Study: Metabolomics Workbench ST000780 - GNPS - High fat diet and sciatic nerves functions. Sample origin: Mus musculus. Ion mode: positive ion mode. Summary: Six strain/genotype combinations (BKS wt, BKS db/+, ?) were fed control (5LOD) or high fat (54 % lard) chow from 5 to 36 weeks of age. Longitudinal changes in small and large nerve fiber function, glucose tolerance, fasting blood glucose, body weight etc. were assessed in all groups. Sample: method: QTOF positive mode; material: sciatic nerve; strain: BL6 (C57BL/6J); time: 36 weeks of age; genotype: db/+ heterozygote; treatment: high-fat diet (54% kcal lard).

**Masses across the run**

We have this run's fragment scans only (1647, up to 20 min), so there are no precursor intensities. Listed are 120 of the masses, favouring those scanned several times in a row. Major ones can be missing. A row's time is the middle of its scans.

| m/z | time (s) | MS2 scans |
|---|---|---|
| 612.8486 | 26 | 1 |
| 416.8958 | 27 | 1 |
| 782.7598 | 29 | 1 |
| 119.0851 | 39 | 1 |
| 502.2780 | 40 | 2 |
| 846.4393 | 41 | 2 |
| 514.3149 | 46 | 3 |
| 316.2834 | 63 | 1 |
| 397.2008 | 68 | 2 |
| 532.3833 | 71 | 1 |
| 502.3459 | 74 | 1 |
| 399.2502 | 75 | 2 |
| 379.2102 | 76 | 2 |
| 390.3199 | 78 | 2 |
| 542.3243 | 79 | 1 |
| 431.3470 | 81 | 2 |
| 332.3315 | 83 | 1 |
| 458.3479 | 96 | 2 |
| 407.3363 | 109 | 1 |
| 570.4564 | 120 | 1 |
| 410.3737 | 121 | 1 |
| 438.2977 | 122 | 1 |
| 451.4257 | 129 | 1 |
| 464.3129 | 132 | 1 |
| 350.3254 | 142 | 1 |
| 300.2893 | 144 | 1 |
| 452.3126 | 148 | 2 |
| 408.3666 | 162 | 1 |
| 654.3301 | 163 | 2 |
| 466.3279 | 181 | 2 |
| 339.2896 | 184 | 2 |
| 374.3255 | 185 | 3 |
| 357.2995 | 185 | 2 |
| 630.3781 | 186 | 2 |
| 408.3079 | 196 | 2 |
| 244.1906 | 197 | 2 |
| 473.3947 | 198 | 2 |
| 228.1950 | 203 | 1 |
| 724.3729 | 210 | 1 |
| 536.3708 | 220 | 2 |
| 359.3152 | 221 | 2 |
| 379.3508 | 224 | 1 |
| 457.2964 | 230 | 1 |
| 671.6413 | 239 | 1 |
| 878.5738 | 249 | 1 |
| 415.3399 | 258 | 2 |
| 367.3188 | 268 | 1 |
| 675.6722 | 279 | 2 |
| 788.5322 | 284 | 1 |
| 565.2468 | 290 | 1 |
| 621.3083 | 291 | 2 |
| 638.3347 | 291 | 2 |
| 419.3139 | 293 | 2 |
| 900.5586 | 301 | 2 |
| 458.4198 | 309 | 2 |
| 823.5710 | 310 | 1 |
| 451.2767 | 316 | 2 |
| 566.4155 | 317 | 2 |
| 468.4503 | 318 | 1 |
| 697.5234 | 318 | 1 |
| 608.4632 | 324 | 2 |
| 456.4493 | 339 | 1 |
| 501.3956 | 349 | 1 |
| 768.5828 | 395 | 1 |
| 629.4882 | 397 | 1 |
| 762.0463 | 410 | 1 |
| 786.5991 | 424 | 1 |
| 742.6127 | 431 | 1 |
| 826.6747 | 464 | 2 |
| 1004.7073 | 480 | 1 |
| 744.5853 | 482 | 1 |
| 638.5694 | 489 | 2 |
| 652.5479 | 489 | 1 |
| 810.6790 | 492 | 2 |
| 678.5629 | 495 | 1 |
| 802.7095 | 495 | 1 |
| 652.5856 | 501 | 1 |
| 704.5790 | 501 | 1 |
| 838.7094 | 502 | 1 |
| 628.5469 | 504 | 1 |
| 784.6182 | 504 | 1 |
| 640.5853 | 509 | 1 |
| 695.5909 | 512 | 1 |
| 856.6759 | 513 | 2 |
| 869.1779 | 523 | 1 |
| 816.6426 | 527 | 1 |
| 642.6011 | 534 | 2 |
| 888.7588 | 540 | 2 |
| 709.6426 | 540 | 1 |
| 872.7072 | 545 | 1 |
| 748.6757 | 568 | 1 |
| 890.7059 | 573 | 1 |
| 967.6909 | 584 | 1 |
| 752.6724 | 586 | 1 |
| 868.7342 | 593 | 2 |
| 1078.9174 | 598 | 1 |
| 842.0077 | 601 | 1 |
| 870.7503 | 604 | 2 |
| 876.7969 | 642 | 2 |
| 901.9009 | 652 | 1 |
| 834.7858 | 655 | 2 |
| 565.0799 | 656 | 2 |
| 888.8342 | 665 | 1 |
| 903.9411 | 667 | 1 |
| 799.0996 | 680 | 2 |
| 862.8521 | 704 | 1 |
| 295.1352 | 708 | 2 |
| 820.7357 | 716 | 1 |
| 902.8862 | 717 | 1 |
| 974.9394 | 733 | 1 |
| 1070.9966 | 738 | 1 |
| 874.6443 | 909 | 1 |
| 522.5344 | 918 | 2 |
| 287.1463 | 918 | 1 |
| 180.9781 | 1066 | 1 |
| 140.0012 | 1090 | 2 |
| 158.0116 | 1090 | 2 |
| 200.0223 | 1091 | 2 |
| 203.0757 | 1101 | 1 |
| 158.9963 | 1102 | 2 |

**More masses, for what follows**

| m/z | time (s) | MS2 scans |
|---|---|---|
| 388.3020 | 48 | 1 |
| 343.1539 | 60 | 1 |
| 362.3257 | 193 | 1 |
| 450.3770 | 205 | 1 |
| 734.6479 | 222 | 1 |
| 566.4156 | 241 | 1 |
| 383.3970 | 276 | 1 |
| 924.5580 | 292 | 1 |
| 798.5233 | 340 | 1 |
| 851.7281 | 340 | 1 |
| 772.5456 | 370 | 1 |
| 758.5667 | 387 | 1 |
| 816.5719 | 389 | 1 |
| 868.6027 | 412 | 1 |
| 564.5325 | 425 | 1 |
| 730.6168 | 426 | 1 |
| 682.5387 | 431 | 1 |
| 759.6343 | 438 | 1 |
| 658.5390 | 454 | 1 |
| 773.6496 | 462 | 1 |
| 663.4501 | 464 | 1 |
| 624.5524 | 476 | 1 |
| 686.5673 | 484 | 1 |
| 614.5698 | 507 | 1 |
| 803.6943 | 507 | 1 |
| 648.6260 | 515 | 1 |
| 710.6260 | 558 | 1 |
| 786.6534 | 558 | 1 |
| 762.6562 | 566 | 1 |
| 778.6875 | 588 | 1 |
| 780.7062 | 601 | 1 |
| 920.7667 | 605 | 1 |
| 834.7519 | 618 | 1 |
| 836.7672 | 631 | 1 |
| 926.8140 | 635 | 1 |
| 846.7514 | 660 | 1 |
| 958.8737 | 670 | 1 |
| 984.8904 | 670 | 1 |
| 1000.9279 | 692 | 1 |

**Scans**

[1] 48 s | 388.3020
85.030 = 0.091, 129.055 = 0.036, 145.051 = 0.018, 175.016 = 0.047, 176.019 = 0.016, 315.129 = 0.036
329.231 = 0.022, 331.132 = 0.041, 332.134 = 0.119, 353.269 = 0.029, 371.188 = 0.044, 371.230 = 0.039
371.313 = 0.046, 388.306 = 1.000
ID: Level 3: CAR 14:0;O | C21H41NO5 | [M+H]+.
Assigned peaks: m/z 388.306 precursor; m/z 353.269 C21H37O4+ (H2O + NH3 lost); m/z 329.231 C18H33O5+ (C3H9N lost); m/z 145.051 C6H9O4+; m/z 129.055 C6H9O3+

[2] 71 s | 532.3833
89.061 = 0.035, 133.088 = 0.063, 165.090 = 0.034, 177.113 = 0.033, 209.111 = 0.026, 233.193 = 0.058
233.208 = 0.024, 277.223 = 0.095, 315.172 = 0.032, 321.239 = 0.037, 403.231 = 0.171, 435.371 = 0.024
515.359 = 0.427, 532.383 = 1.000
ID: [M+NH4]+ of C28H50O8, probably CC(C)(C)CC(C)(C)c1ccc(OCCOCCOCCOCCOCCOCCOCCO)cc1.
Assigned peaks: m/z 532.383 precursor; m/z 515.359 C28H51O8+ (NH3 lost); m/z 403.231 C20H35O8+ from *c1ccc(OCCOCCOCCOCCOCCOCCOCCO)cc1
Ranked candidates for C28H50O8 [M+NH4]+: CC(C)(C)CC(C)(C)c1ccc(OCCOCCOCCOCCOCCOCCOCCO)cc1 (72%); CCCCCC(C)(C)c1ccc(OCCOCCOCCOCCOCCOCCOCCO)cc1 (3%); not listed (25%)

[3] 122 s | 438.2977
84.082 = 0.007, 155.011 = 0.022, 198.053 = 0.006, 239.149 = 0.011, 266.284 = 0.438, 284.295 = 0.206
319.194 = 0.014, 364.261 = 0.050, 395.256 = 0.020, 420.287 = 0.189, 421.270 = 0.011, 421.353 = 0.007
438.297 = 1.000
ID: [M+H]+ of LPE O-16:1, C21H44NO6P; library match, given at the level the spectrum supports.
Assigned peaks: m/z 438.297 precursor; m/z 420.287 C21H43NO5P+ (H2O lost); m/z 364.261 C18H39NO4P+ (C3H6O2 lost); m/z 284.295 C18H38NO+; m/z 266.284 C18H36N+; m/z 198.053 C5H13NO5P+; m/z 155.011 C3H8O5P+; m/z 84.082 C5H10N+

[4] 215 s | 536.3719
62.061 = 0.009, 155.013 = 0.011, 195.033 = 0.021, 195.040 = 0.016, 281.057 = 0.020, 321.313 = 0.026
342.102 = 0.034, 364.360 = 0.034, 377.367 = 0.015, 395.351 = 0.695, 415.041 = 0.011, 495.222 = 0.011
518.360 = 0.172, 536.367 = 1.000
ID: [M+H]+ of LPE 22:1, C27H54NO7P (rule-based lipid annotation).
Assigned peaks: m/z 536.367 precursor; m/z 518.360 C27H53NO6P+ (H2O lost); m/z 395.351 C25H47O3+; m/z 364.360 C24H46NO+

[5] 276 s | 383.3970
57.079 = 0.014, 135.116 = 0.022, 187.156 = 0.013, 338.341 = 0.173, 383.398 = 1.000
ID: Tentatively N-[3-(dimethylamino)propyl]nonadecanamide, CCCCCCCCCCCCCCCCCCC(=O)NCCCN(C)C or a related isomer (C24H50N2O, [M+H]+).
Assigned peaks: m/z 383.398 precursor; m/z 338.341 C22H44NO+ (C2H7N lost); m/z 135.116 C10H15+
Ranked candidates for C24H50N2O [M+H]+: N-[3-(dimethylamino)propyl]nonadecanamide, CCCCCCCCCCCCCCCCCCC(=O)NCCCN(C)C (36%); not listed (64%)

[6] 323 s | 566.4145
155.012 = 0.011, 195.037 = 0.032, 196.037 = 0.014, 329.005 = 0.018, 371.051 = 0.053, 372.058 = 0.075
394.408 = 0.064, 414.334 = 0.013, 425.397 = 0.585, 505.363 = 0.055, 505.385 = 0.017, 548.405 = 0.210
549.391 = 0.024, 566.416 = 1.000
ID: Lipid: LPE 24:0 (C29H60NO7P, [M+H]+).
Assigned peaks: m/z 566.416 precursor; m/z 549.391 C29H58O7P+ (NH3 lost); m/z 548.405 C29H59NO6P+ (H2O lost); m/z 505.363 C27H54O6P+ (C2H7NO lost); m/z 394.408 C26H52NO+

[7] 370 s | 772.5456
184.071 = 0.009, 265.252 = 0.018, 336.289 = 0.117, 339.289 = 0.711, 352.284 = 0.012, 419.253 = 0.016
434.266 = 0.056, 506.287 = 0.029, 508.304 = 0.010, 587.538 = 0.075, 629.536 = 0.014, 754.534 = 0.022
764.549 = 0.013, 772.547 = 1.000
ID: A weak lead: PS O-36:3, C42H78NO9P, [M+H]+.
Assigned peaks: m/z 772.547 precursor; m/z 587.538 C39H71O3+; m/z 506.287 C24H45NO8P+; m/z 434.266 C21H41NO6P+; m/z 339.289 C21H39O3+; m/z 336.289 C21H38NO2+

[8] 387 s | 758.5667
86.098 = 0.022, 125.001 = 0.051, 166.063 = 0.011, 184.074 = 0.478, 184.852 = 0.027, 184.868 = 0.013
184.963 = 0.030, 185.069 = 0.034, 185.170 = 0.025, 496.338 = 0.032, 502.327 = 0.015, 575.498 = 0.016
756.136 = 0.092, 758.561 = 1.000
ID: Level 3: PC 34:2 | C42H80NO8P | [M+H]+.
Assigned peaks: m/z 496.338 C24H51NO7P+; m/z 184.074 C5H15NO4P+; m/z 125.001 C2H6O4P+

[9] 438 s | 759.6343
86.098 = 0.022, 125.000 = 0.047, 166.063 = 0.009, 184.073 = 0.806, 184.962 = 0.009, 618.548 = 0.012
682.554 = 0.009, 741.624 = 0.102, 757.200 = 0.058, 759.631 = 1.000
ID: Lipid: SM 38:1;O2 (C43H87N2O6P, [M+H]+).
Assigned peaks: m/z 759.631 precursor; m/z 741.624 C43H86N2O5P+ (H2O lost); m/z 184.073 C5H15NO4P+; m/z 125.000 C2H6O4P+

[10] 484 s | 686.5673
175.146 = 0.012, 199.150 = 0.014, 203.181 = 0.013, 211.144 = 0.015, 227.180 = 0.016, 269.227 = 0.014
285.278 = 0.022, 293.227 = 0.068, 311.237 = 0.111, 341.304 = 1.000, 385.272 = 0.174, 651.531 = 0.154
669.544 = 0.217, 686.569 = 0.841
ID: Level 3: DG 18:0_22:6 | C43H72O5 | [M+NH4]+.
Assigned peaks: m/z 686.569 precursor; m/z 669.544 C43H73O5+ (NH3 lost); m/z 385.272 C25H37O3+; m/z 341.304 C21H41O3+; m/z 311.237 C22H31O+; m/z 293.227 C22H29+

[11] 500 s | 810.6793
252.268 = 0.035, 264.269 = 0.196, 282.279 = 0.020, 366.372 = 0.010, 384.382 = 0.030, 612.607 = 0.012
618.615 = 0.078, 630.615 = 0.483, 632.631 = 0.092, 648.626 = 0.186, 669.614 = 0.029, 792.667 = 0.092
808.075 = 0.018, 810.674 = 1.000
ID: [M+H]+ of HexCer 18:1;O2/24:1, C48H91NO8 (rule-based lipid annotation).
Assigned peaks: m/z 810.674 precursor; m/z 792.667 C48H90NO7+ (H2O lost); m/z 648.626 C42H82NO3+; m/z 632.631 C46H80+•; m/z 630.615 C42H80NO2+; m/z 618.615 C41H80NO2+; m/z 384.382 C24H50NO2+; m/z 282.279 C18H36NO+; m/z 264.269 C18H34N+; m/z 252.268 C17H34N+

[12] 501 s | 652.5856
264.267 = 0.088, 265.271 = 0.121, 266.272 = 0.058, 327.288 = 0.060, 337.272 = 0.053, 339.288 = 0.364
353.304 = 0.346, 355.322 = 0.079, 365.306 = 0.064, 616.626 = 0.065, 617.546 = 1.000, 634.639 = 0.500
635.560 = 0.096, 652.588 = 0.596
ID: Lipid: DG 18:1_19:1 (C40H74O5, [M+NH4]+).
Assigned peaks: m/z 652.588 precursor; m/z 635.560 C40H75O5+ (NH3 lost); m/z 365.306 C23H41O3+; m/z 355.322 C22H43O3+; m/z 353.304 C22H41O3+; m/z 339.288 C21H39O3+; m/z 337.272 C21H37O3+; m/z 264.267 C18H34N+

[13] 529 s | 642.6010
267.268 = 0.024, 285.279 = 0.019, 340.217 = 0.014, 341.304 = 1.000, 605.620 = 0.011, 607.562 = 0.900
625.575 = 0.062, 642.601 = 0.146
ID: Lipid: DG 18:0_18:0 (C39H76O5, [M+NH4]+). The spectrum gives chain length, not branching or attachment site.
Assigned peaks: m/z 642.601 precursor; m/z 625.575 C39H77O5+ (NH3 lost); m/z 341.304 C21H41O3+

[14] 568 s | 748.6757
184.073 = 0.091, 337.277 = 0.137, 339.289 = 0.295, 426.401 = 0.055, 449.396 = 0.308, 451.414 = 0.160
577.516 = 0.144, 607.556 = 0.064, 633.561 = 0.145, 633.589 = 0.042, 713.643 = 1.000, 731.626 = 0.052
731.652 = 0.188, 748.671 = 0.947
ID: [M+NH4]+ of DG 44:3, C47H86O5 (rule-based lipid annotation).
Assigned peaks: m/z 731.652 C47H87O5+ (NH3 lost); m/z 713.643 C47H85O4+ (H2O + NH3 lost); m/z 451.414 C29H55O3+; m/z 339.289 C21H39O3+; m/z 337.277 C24H35N+•

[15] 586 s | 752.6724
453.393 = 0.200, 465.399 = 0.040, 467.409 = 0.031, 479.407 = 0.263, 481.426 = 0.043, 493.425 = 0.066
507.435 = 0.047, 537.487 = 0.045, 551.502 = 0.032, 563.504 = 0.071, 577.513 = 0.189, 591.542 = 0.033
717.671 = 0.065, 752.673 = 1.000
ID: Lipid: TG 43:1 (C46H86O6, [M+NH4]+).
Assigned peaks: m/z 752.673 precursor; m/z 563.504 C36H67O4+; m/z 551.502 C35H67O4+; m/z 537.487 C34H65O4+; m/z 493.425 C31H57O4+; m/z 481.426 C30H57O4+; m/z 479.407 C30H55O4+; m/z 467.409 C29H55O4+; m/z 453.393 C28H53O4+

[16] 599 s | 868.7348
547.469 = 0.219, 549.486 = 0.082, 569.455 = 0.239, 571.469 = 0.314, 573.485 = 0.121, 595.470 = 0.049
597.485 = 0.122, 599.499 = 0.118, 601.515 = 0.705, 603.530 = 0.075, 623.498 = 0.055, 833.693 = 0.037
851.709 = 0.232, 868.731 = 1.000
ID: Level 3: TG 52:6 | C55H94O6 | [M+NH4]+.
Assigned peaks: m/z 868.731 precursor; m/z 851.709 C55H95O6+ (NH3 lost); m/z 597.485 C39H65O4+; m/z 595.470 C39H63O4+; m/z 573.485 C37H65O4+; m/z 571.469 C37H63O4+; m/z 569.455 C37H61O4+; m/z 549.486 C35H65O4+; m/z 547.469 C35H63O4+

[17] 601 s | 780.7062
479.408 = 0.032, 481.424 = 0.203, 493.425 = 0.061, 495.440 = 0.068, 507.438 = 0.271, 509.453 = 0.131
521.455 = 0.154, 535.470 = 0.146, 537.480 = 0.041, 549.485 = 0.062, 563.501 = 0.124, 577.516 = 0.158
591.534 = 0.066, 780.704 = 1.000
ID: triacylglycerol; TG 45:1; C48H90O6; [M+NH4]+.
Assigned peaks: m/z 780.704 precursor; m/z 591.534 C38H71O4+; m/z 577.516 C37H69O4+; m/z 563.501 C36H67O4+; m/z 549.485 C35H65O4+; m/z 535.470 C34H63O4+; m/z 521.455 C33H61O4+; m/z 495.440 C31H59O4+; m/z 493.425 C31H57O4+; m/z 481.424 C30H57O4+; m/z 479.408 C30H55O4+

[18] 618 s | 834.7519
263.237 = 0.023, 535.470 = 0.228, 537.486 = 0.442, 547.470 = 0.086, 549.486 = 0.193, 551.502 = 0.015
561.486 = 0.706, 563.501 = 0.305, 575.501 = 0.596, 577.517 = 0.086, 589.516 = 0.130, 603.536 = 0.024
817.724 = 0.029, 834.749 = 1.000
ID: [M+NH4]+ of TG 49:2, C52H96O6 (rule-based lipid annotation).
Assigned peaks: m/z 834.749 precursor; m/z 817.724 C52H97O6+ (NH3 lost); m/z 577.517 C37H69O4+; m/z 575.501 C37H67O4+; m/z 563.501 C36H67O4+; m/z 561.486 C36H65O4+; m/z 549.486 C35H65O4+; m/z 547.470 C35H63O4+; m/z 537.486 C34H65O4+; m/z 535.470 C34H63O4+

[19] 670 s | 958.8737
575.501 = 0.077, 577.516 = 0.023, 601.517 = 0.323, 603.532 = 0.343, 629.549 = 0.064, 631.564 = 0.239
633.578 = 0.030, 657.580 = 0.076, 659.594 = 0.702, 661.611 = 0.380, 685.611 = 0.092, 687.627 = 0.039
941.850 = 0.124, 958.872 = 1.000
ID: Lipid: TG 58:3 (C61H112O6, [M+NH4]+).
Assigned peaks: m/z 958.872 precursor; m/z 941.850 C61H113O6+ (NH3 lost); m/z 687.627 C45H83O4+; m/z 685.611 C45H81O4+; m/z 661.611 C43H81O4+; m/z 659.594 C43H79O4+; m/z 657.580 C43H77O4+; m/z 631.564 C41H75O4+; m/z 629.549 C41H73O4+; m/z 603.532 C39H71O4+; m/z 601.517 C39H69O4+; m/z 575.501 C37H67O4+

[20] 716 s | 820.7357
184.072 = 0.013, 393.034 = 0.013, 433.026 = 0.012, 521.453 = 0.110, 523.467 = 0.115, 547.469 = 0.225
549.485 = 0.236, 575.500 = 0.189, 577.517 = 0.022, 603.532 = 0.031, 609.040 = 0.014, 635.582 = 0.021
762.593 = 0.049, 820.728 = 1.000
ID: Level 3: TG 48:2 | C51H94O6 | [M+NH4]+.
Assigned peaks: m/z 603.532 C39H71O4+; m/z 577.517 C37H69O4+; m/z 549.485 C35H65O4+; m/z 547.469 C35H63O4+

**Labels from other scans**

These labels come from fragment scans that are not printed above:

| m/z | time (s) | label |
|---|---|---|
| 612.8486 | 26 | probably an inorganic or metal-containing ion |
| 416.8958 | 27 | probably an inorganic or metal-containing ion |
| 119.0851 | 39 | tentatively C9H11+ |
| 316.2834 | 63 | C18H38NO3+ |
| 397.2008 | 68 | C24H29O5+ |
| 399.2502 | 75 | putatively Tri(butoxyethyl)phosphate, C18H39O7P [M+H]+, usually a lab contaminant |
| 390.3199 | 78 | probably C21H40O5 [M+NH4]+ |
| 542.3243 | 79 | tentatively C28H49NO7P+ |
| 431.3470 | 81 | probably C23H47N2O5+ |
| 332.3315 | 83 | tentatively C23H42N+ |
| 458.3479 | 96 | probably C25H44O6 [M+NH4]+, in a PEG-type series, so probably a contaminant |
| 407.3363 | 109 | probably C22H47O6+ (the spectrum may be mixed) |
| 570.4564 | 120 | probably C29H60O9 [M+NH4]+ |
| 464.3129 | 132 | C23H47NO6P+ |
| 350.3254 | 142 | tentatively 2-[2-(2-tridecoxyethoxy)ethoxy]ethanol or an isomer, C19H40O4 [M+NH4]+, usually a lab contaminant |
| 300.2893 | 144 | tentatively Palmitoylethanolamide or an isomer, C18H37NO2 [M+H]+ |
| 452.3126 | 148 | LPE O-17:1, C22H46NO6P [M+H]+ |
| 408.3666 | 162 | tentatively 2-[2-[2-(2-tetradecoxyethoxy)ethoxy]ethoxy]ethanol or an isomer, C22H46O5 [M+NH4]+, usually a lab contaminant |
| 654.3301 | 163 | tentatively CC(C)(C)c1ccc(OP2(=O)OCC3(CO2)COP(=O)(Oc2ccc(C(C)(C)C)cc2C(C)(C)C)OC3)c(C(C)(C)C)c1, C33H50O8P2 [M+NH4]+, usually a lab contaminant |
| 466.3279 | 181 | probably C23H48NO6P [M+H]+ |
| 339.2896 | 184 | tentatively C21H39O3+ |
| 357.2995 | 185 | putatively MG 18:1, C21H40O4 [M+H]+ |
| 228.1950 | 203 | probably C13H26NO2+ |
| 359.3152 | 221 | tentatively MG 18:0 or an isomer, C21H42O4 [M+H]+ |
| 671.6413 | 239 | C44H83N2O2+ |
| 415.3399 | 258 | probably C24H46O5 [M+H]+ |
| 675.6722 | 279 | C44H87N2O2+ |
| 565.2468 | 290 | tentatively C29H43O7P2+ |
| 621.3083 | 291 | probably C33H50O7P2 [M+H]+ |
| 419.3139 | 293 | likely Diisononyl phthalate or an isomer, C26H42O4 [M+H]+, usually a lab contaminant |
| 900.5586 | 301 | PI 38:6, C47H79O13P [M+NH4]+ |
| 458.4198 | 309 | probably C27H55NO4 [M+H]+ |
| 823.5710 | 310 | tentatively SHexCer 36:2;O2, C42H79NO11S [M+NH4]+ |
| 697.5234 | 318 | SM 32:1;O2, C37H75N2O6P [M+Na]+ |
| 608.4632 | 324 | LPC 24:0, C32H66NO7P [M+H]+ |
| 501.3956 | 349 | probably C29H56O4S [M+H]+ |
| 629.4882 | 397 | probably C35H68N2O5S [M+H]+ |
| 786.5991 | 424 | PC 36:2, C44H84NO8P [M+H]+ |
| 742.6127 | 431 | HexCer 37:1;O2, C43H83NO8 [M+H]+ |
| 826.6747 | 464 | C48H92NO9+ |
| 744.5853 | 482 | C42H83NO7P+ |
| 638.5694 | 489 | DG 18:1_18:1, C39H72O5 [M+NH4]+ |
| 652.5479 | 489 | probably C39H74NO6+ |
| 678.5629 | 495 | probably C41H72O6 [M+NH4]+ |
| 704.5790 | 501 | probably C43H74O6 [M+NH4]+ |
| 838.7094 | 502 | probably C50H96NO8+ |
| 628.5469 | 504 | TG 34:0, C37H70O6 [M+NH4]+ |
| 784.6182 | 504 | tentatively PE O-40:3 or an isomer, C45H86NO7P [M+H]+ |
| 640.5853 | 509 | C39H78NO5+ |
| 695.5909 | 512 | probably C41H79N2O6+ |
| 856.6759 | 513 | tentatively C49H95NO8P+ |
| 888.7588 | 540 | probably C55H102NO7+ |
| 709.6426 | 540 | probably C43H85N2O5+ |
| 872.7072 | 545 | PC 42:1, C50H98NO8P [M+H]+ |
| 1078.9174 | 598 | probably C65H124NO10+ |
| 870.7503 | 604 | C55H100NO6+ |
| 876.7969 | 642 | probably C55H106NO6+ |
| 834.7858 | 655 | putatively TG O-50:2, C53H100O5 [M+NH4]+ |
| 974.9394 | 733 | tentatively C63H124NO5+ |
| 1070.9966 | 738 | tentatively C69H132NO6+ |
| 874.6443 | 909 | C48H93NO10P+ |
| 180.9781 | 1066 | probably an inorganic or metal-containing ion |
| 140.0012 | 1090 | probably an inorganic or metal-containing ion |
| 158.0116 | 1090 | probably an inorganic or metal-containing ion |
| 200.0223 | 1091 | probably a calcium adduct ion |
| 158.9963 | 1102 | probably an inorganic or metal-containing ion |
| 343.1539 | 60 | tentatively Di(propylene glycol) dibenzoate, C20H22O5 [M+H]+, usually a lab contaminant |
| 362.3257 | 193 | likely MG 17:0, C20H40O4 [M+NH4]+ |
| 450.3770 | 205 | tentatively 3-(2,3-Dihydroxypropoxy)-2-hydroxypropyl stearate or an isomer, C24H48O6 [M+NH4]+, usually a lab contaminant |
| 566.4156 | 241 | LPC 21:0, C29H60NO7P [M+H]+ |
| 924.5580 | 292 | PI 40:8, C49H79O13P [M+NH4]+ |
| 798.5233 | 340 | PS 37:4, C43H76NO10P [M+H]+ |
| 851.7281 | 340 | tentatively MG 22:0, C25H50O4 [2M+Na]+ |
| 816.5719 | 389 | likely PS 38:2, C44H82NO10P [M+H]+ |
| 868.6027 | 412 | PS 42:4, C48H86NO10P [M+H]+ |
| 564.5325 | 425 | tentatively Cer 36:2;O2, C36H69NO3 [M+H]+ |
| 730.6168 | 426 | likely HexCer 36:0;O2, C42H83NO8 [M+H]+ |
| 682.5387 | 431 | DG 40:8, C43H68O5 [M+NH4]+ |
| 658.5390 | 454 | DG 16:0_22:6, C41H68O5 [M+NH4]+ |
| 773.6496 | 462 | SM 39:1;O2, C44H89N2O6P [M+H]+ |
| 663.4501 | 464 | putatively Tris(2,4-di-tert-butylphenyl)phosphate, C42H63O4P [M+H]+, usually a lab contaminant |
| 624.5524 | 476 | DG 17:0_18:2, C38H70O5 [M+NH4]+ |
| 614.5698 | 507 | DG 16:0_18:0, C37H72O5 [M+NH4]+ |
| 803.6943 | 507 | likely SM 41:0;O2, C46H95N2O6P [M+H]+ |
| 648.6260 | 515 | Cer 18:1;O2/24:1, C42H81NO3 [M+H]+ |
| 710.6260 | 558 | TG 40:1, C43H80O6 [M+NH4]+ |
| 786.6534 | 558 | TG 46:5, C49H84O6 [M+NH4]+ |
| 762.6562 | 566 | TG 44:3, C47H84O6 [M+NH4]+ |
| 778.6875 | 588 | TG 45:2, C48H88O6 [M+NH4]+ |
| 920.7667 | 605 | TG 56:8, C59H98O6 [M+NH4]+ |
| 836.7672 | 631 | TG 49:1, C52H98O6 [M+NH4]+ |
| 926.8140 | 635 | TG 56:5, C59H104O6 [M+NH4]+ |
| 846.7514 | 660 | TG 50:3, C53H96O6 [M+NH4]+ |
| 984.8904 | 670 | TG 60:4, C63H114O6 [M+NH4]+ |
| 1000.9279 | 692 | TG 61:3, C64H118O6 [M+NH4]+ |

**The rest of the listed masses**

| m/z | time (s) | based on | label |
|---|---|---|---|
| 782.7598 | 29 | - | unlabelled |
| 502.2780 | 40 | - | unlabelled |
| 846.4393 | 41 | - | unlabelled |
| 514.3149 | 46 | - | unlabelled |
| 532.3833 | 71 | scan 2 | likely CC(C)(C)CC(C)(C)c1ccc(OCCOCCOCCOCCOCCOCCOCCO)cc1, C28H50O8 [M+NH4]+, usually a lab contaminant |
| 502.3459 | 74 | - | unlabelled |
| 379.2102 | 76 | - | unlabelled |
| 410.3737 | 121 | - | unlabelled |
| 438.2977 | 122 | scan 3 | putatively LPE O-16:1, C21H44NO6P [M+H]+ |
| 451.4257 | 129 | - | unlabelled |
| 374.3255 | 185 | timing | probably [M+NH4]+ of the molecule that gives 357.2995 (putatively MG 18:1) |
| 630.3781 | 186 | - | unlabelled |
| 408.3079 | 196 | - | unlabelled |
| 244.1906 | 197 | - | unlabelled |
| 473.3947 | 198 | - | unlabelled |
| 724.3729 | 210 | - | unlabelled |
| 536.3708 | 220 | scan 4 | LPE 22:1, C27H54NO7P [M+H]+ |
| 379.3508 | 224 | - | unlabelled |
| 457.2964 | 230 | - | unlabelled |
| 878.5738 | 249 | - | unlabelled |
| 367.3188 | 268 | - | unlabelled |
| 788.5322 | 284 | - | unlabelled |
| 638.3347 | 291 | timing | probably [M+NH4]+ of the molecule that gives 621.3083 (C33H50O7P2) |
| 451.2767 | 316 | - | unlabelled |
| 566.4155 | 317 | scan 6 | LPE 24:0, C29H60NO7P [M+H]+ |
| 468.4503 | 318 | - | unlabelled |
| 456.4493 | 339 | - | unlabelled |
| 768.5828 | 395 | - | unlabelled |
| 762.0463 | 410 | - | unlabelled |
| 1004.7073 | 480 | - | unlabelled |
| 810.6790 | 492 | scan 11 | HexCer 18:1;O2/24:1, C48H91NO8 [M+H]+ |
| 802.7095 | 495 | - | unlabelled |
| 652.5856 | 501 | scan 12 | DG 18:1_19:1, C40H74O5 [M+NH4]+ |
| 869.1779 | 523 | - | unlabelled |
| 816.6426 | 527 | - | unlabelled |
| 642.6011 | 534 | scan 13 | DG 18:0_18:0, C39H76O5 [M+NH4]+ |
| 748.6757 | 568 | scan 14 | DG 44:3, C47H86O5 [M+NH4]+ |
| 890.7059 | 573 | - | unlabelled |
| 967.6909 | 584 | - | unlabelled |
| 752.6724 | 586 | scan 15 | TG 43:1, C46H86O6 [M+NH4]+ |
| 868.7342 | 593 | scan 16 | TG 52:6, C55H94O6 [M+NH4]+ |
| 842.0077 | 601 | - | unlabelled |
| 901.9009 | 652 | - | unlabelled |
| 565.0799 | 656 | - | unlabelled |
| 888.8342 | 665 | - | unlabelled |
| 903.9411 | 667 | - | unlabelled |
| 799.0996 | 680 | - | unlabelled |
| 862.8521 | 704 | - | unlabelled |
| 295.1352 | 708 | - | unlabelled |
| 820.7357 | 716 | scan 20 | TG 48:2, C51H94O6 [M+NH4]+ |
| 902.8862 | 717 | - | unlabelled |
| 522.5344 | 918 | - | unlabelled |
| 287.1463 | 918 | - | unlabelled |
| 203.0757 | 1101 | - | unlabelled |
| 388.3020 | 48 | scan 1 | CAR 14:0;O, C21H41NO5 [M+H]+ |
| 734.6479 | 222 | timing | probably [2M+NH4]+ of the molecule that gives 359.3152 (tentatively MG 18:0 or an isomer) |
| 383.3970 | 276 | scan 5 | tentatively N-[3-(dimethylamino)propyl]nonadecanamide or an isomer, C24H50N2O [M+H]+ |
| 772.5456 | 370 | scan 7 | tentatively PS O-36:3, C42H78NO9P [M+H]+ |
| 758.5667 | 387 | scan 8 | PC 34:2, C42H80NO8P [M+H]+ |
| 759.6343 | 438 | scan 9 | SM 38:1;O2, C43H87N2O6P [M+H]+ |
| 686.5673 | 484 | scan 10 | DG 18:0_22:6, C43H72O5 [M+NH4]+ |
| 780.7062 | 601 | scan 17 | TG 45:1, C48H90O6 [M+NH4]+ |
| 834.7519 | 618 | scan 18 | TG 49:2, C52H96O6 [M+NH4]+ |
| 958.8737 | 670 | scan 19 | TG 58:3, C61H112O6 [M+NH4]+ |

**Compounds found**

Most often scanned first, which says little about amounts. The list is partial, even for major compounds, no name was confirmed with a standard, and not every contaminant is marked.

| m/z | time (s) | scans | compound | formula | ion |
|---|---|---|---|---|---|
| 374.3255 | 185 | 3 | putatively MG 18:1 | C21H40O4 | probably [M+NH4]+ |
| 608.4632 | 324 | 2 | LPC 24:0 | C32H66NO7P | [M+H]+ |
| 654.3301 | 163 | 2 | tentatively CC(C)(C)c1ccc(OP2(=O)OCC3(CO2)COP(=O)(Oc2ccc(C(C)(C)C)cc2C(C)(C)C)OC3)c(C(C)(C)C)c1, usually a lab contaminant | C33H50O8P2 | [M+NH4]+ |
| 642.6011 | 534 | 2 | DG 18:0_18:0 | C39H76O5 | [M+NH4]+ |
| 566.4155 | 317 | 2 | LPE 24:0 | C29H60NO7P | [M+H]+ |
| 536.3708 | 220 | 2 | LPE 22:1 | C27H54NO7P | [M+H]+ |
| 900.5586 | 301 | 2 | PI 38:6 | C47H79O13P | [M+NH4]+ |
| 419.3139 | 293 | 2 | likely Diisononyl phthalate or an isomer, usually a lab contaminant | C26H42O4 | [M+H]+ |
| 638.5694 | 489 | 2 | DG 18:1_18:1 | C39H72O5 | [M+NH4]+ |
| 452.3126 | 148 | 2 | LPE O-17:1 | C22H46NO6P | [M+H]+ |
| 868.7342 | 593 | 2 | TG 52:6 | C55H94O6 | [M+NH4]+ |
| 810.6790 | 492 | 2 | HexCer 18:1;O2/24:1 | C48H91NO8 | [M+H]+ |
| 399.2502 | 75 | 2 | putatively Tri(butoxyethyl)phosphate, usually a lab contaminant | C18H39O7P | [M+H]+ |
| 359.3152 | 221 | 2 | tentatively MG 18:0 or an isomer | C21H42O4 | [M+H]+ |
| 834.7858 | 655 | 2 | putatively TG O-50:2 | C53H100O5 | [M+NH4]+ |
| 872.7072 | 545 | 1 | PC 42:1 | C50H98NO8P | [M+H]+ |
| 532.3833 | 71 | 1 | likely CC(C)(C)CC(C)(C)c1ccc(OCCOCCOCCOCCOCCOCCOCCO)cc1, usually a lab contaminant | C28H50O8 | [M+NH4]+ |
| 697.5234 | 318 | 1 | SM 32:1;O2 | C37H75N2O6P | [M+Na]+ |
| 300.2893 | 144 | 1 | tentatively Palmitoylethanolamide or an isomer | C18H37NO2 | [M+H]+ |
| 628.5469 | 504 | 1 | TG 34:0 | C37H70O6 | [M+NH4]+ |
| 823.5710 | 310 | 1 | tentatively SHexCer 36:2;O2 | C42H79NO11S | [M+NH4]+ |
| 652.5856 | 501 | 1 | DG 18:1_19:1 | C40H74O5 | [M+NH4]+ |
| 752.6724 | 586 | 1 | TG 43:1 | C46H86O6 | [M+NH4]+ |
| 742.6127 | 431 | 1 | HexCer 37:1;O2 | C43H83NO8 | [M+H]+ |
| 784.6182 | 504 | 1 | tentatively PE O-40:3 or an isomer | C45H86NO7P | [M+H]+ |
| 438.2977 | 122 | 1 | putatively LPE O-16:1 | C21H44NO6P | [M+H]+ |
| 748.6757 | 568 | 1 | DG 44:3 | C47H86O5 | [M+NH4]+ |
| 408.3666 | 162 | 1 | tentatively 2-[2-[2-(2-tetradecoxyethoxy)ethoxy]ethoxy]ethanol or an isomer, usually a lab contaminant | C22H46O5 | [M+NH4]+ |
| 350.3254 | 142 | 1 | tentatively 2-[2-(2-tridecoxyethoxy)ethoxy]ethanol or an isomer, usually a lab contaminant | C19H40O4 | [M+NH4]+ |
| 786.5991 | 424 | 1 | PC 36:2 | C44H84NO8P | [M+H]+ |
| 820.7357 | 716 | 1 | TG 48:2 | C51H94O6 | [M+NH4]+ |
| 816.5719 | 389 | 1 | likely PS 38:2 | C44H82NO10P | [M+H]+ |
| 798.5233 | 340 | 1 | PS 37:4 | C43H76NO10P | [M+H]+ |
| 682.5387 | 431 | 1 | DG 40:8 | C43H68O5 | [M+NH4]+ |
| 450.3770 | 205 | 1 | tentatively 3-(2,3-Dihydroxypropoxy)-2-hydroxypropyl stearate or an isomer, usually a lab contaminant | C24H48O6 | [M+NH4]+ |
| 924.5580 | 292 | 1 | PI 40:8 | C49H79O13P | [M+NH4]+ |
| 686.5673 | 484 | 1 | DG 18:0_22:6 | C43H72O5 | [M+NH4]+ |
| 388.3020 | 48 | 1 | CAR 14:0;O | C21H41NO5 | [M+H]+ |
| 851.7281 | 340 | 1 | tentatively MG 22:0 | C25H50O4 | [2M+Na]+ |
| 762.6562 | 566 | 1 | TG 44:3 | C47H84O6 | [M+NH4]+ |
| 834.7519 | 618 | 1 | TG 49:2 | C52H96O6 | [M+NH4]+ |
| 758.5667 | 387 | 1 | PC 34:2 | C42H80NO8P | [M+H]+ |
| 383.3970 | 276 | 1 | tentatively N-[3-(dimethylamino)propyl]nonadecanamide or an isomer | C24H50N2O | [M+H]+ |
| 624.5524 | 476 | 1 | DG 17:0_18:2 | C38H70O5 | [M+NH4]+ |
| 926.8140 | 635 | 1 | TG 56:5 | C59H104O6 | [M+NH4]+ |
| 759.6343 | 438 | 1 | SM 38:1;O2 | C43H87N2O6P | [M+H]+ |
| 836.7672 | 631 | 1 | TG 49:1 | C52H98O6 | [M+NH4]+ |
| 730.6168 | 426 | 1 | likely HexCer 36:0;O2 | C42H83NO8 | [M+H]+ |
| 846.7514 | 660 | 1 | TG 50:3 | C53H96O6 | [M+NH4]+ |
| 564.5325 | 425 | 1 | tentatively Cer 36:2;O2 | C36H69NO3 | [M+H]+ |
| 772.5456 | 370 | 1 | tentatively PS O-36:3 | C42H78NO9P | [M+H]+ |
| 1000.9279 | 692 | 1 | TG 61:3 | C64H118O6 | [M+NH4]+ |
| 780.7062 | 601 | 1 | TG 45:1 | C48H90O6 | [M+NH4]+ |
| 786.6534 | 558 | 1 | TG 46:5 | C49H84O6 | [M+NH4]+ |
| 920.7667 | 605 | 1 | TG 56:8 | C59H98O6 | [M+NH4]+ |
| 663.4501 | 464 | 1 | putatively Tris(2,4-di-tert-butylphenyl)phosphate, usually a lab contaminant | C42H63O4P | [M+H]+ |
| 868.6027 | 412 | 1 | PS 42:4 | C48H86NO10P | [M+H]+ |
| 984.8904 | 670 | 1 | TG 60:4 | C63H114O6 | [M+NH4]+ |
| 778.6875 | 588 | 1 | TG 45:2 | C48H88O6 | [M+NH4]+ |
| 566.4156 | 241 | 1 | LPC 21:0 | C29H60NO7P | [M+H]+ |
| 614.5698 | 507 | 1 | DG 16:0_18:0 | C37H72O5 | [M+NH4]+ |
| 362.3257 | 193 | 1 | likely MG 17:0 | C20H40O4 | [M+NH4]+ |
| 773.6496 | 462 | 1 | SM 39:1;O2 | C44H89N2O6P | [M+H]+ |
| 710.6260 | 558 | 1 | TG 40:1 | C43H80O6 | [M+NH4]+ |
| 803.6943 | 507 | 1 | likely SM 41:0;O2 | C46H95N2O6P | [M+H]+ |
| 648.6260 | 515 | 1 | Cer 18:1;O2/24:1 | C42H81NO3 | [M+H]+ |
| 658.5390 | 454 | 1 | DG 16:0_22:6 | C41H68O5 | [M+NH4]+ |
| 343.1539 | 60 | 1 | tentatively Di(propylene glycol) dibenzoate, usually a lab contaminant | C20H22O5 | [M+H]+ |
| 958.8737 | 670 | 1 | TG 58:3 | C61H112O6 | [M+NH4]+ |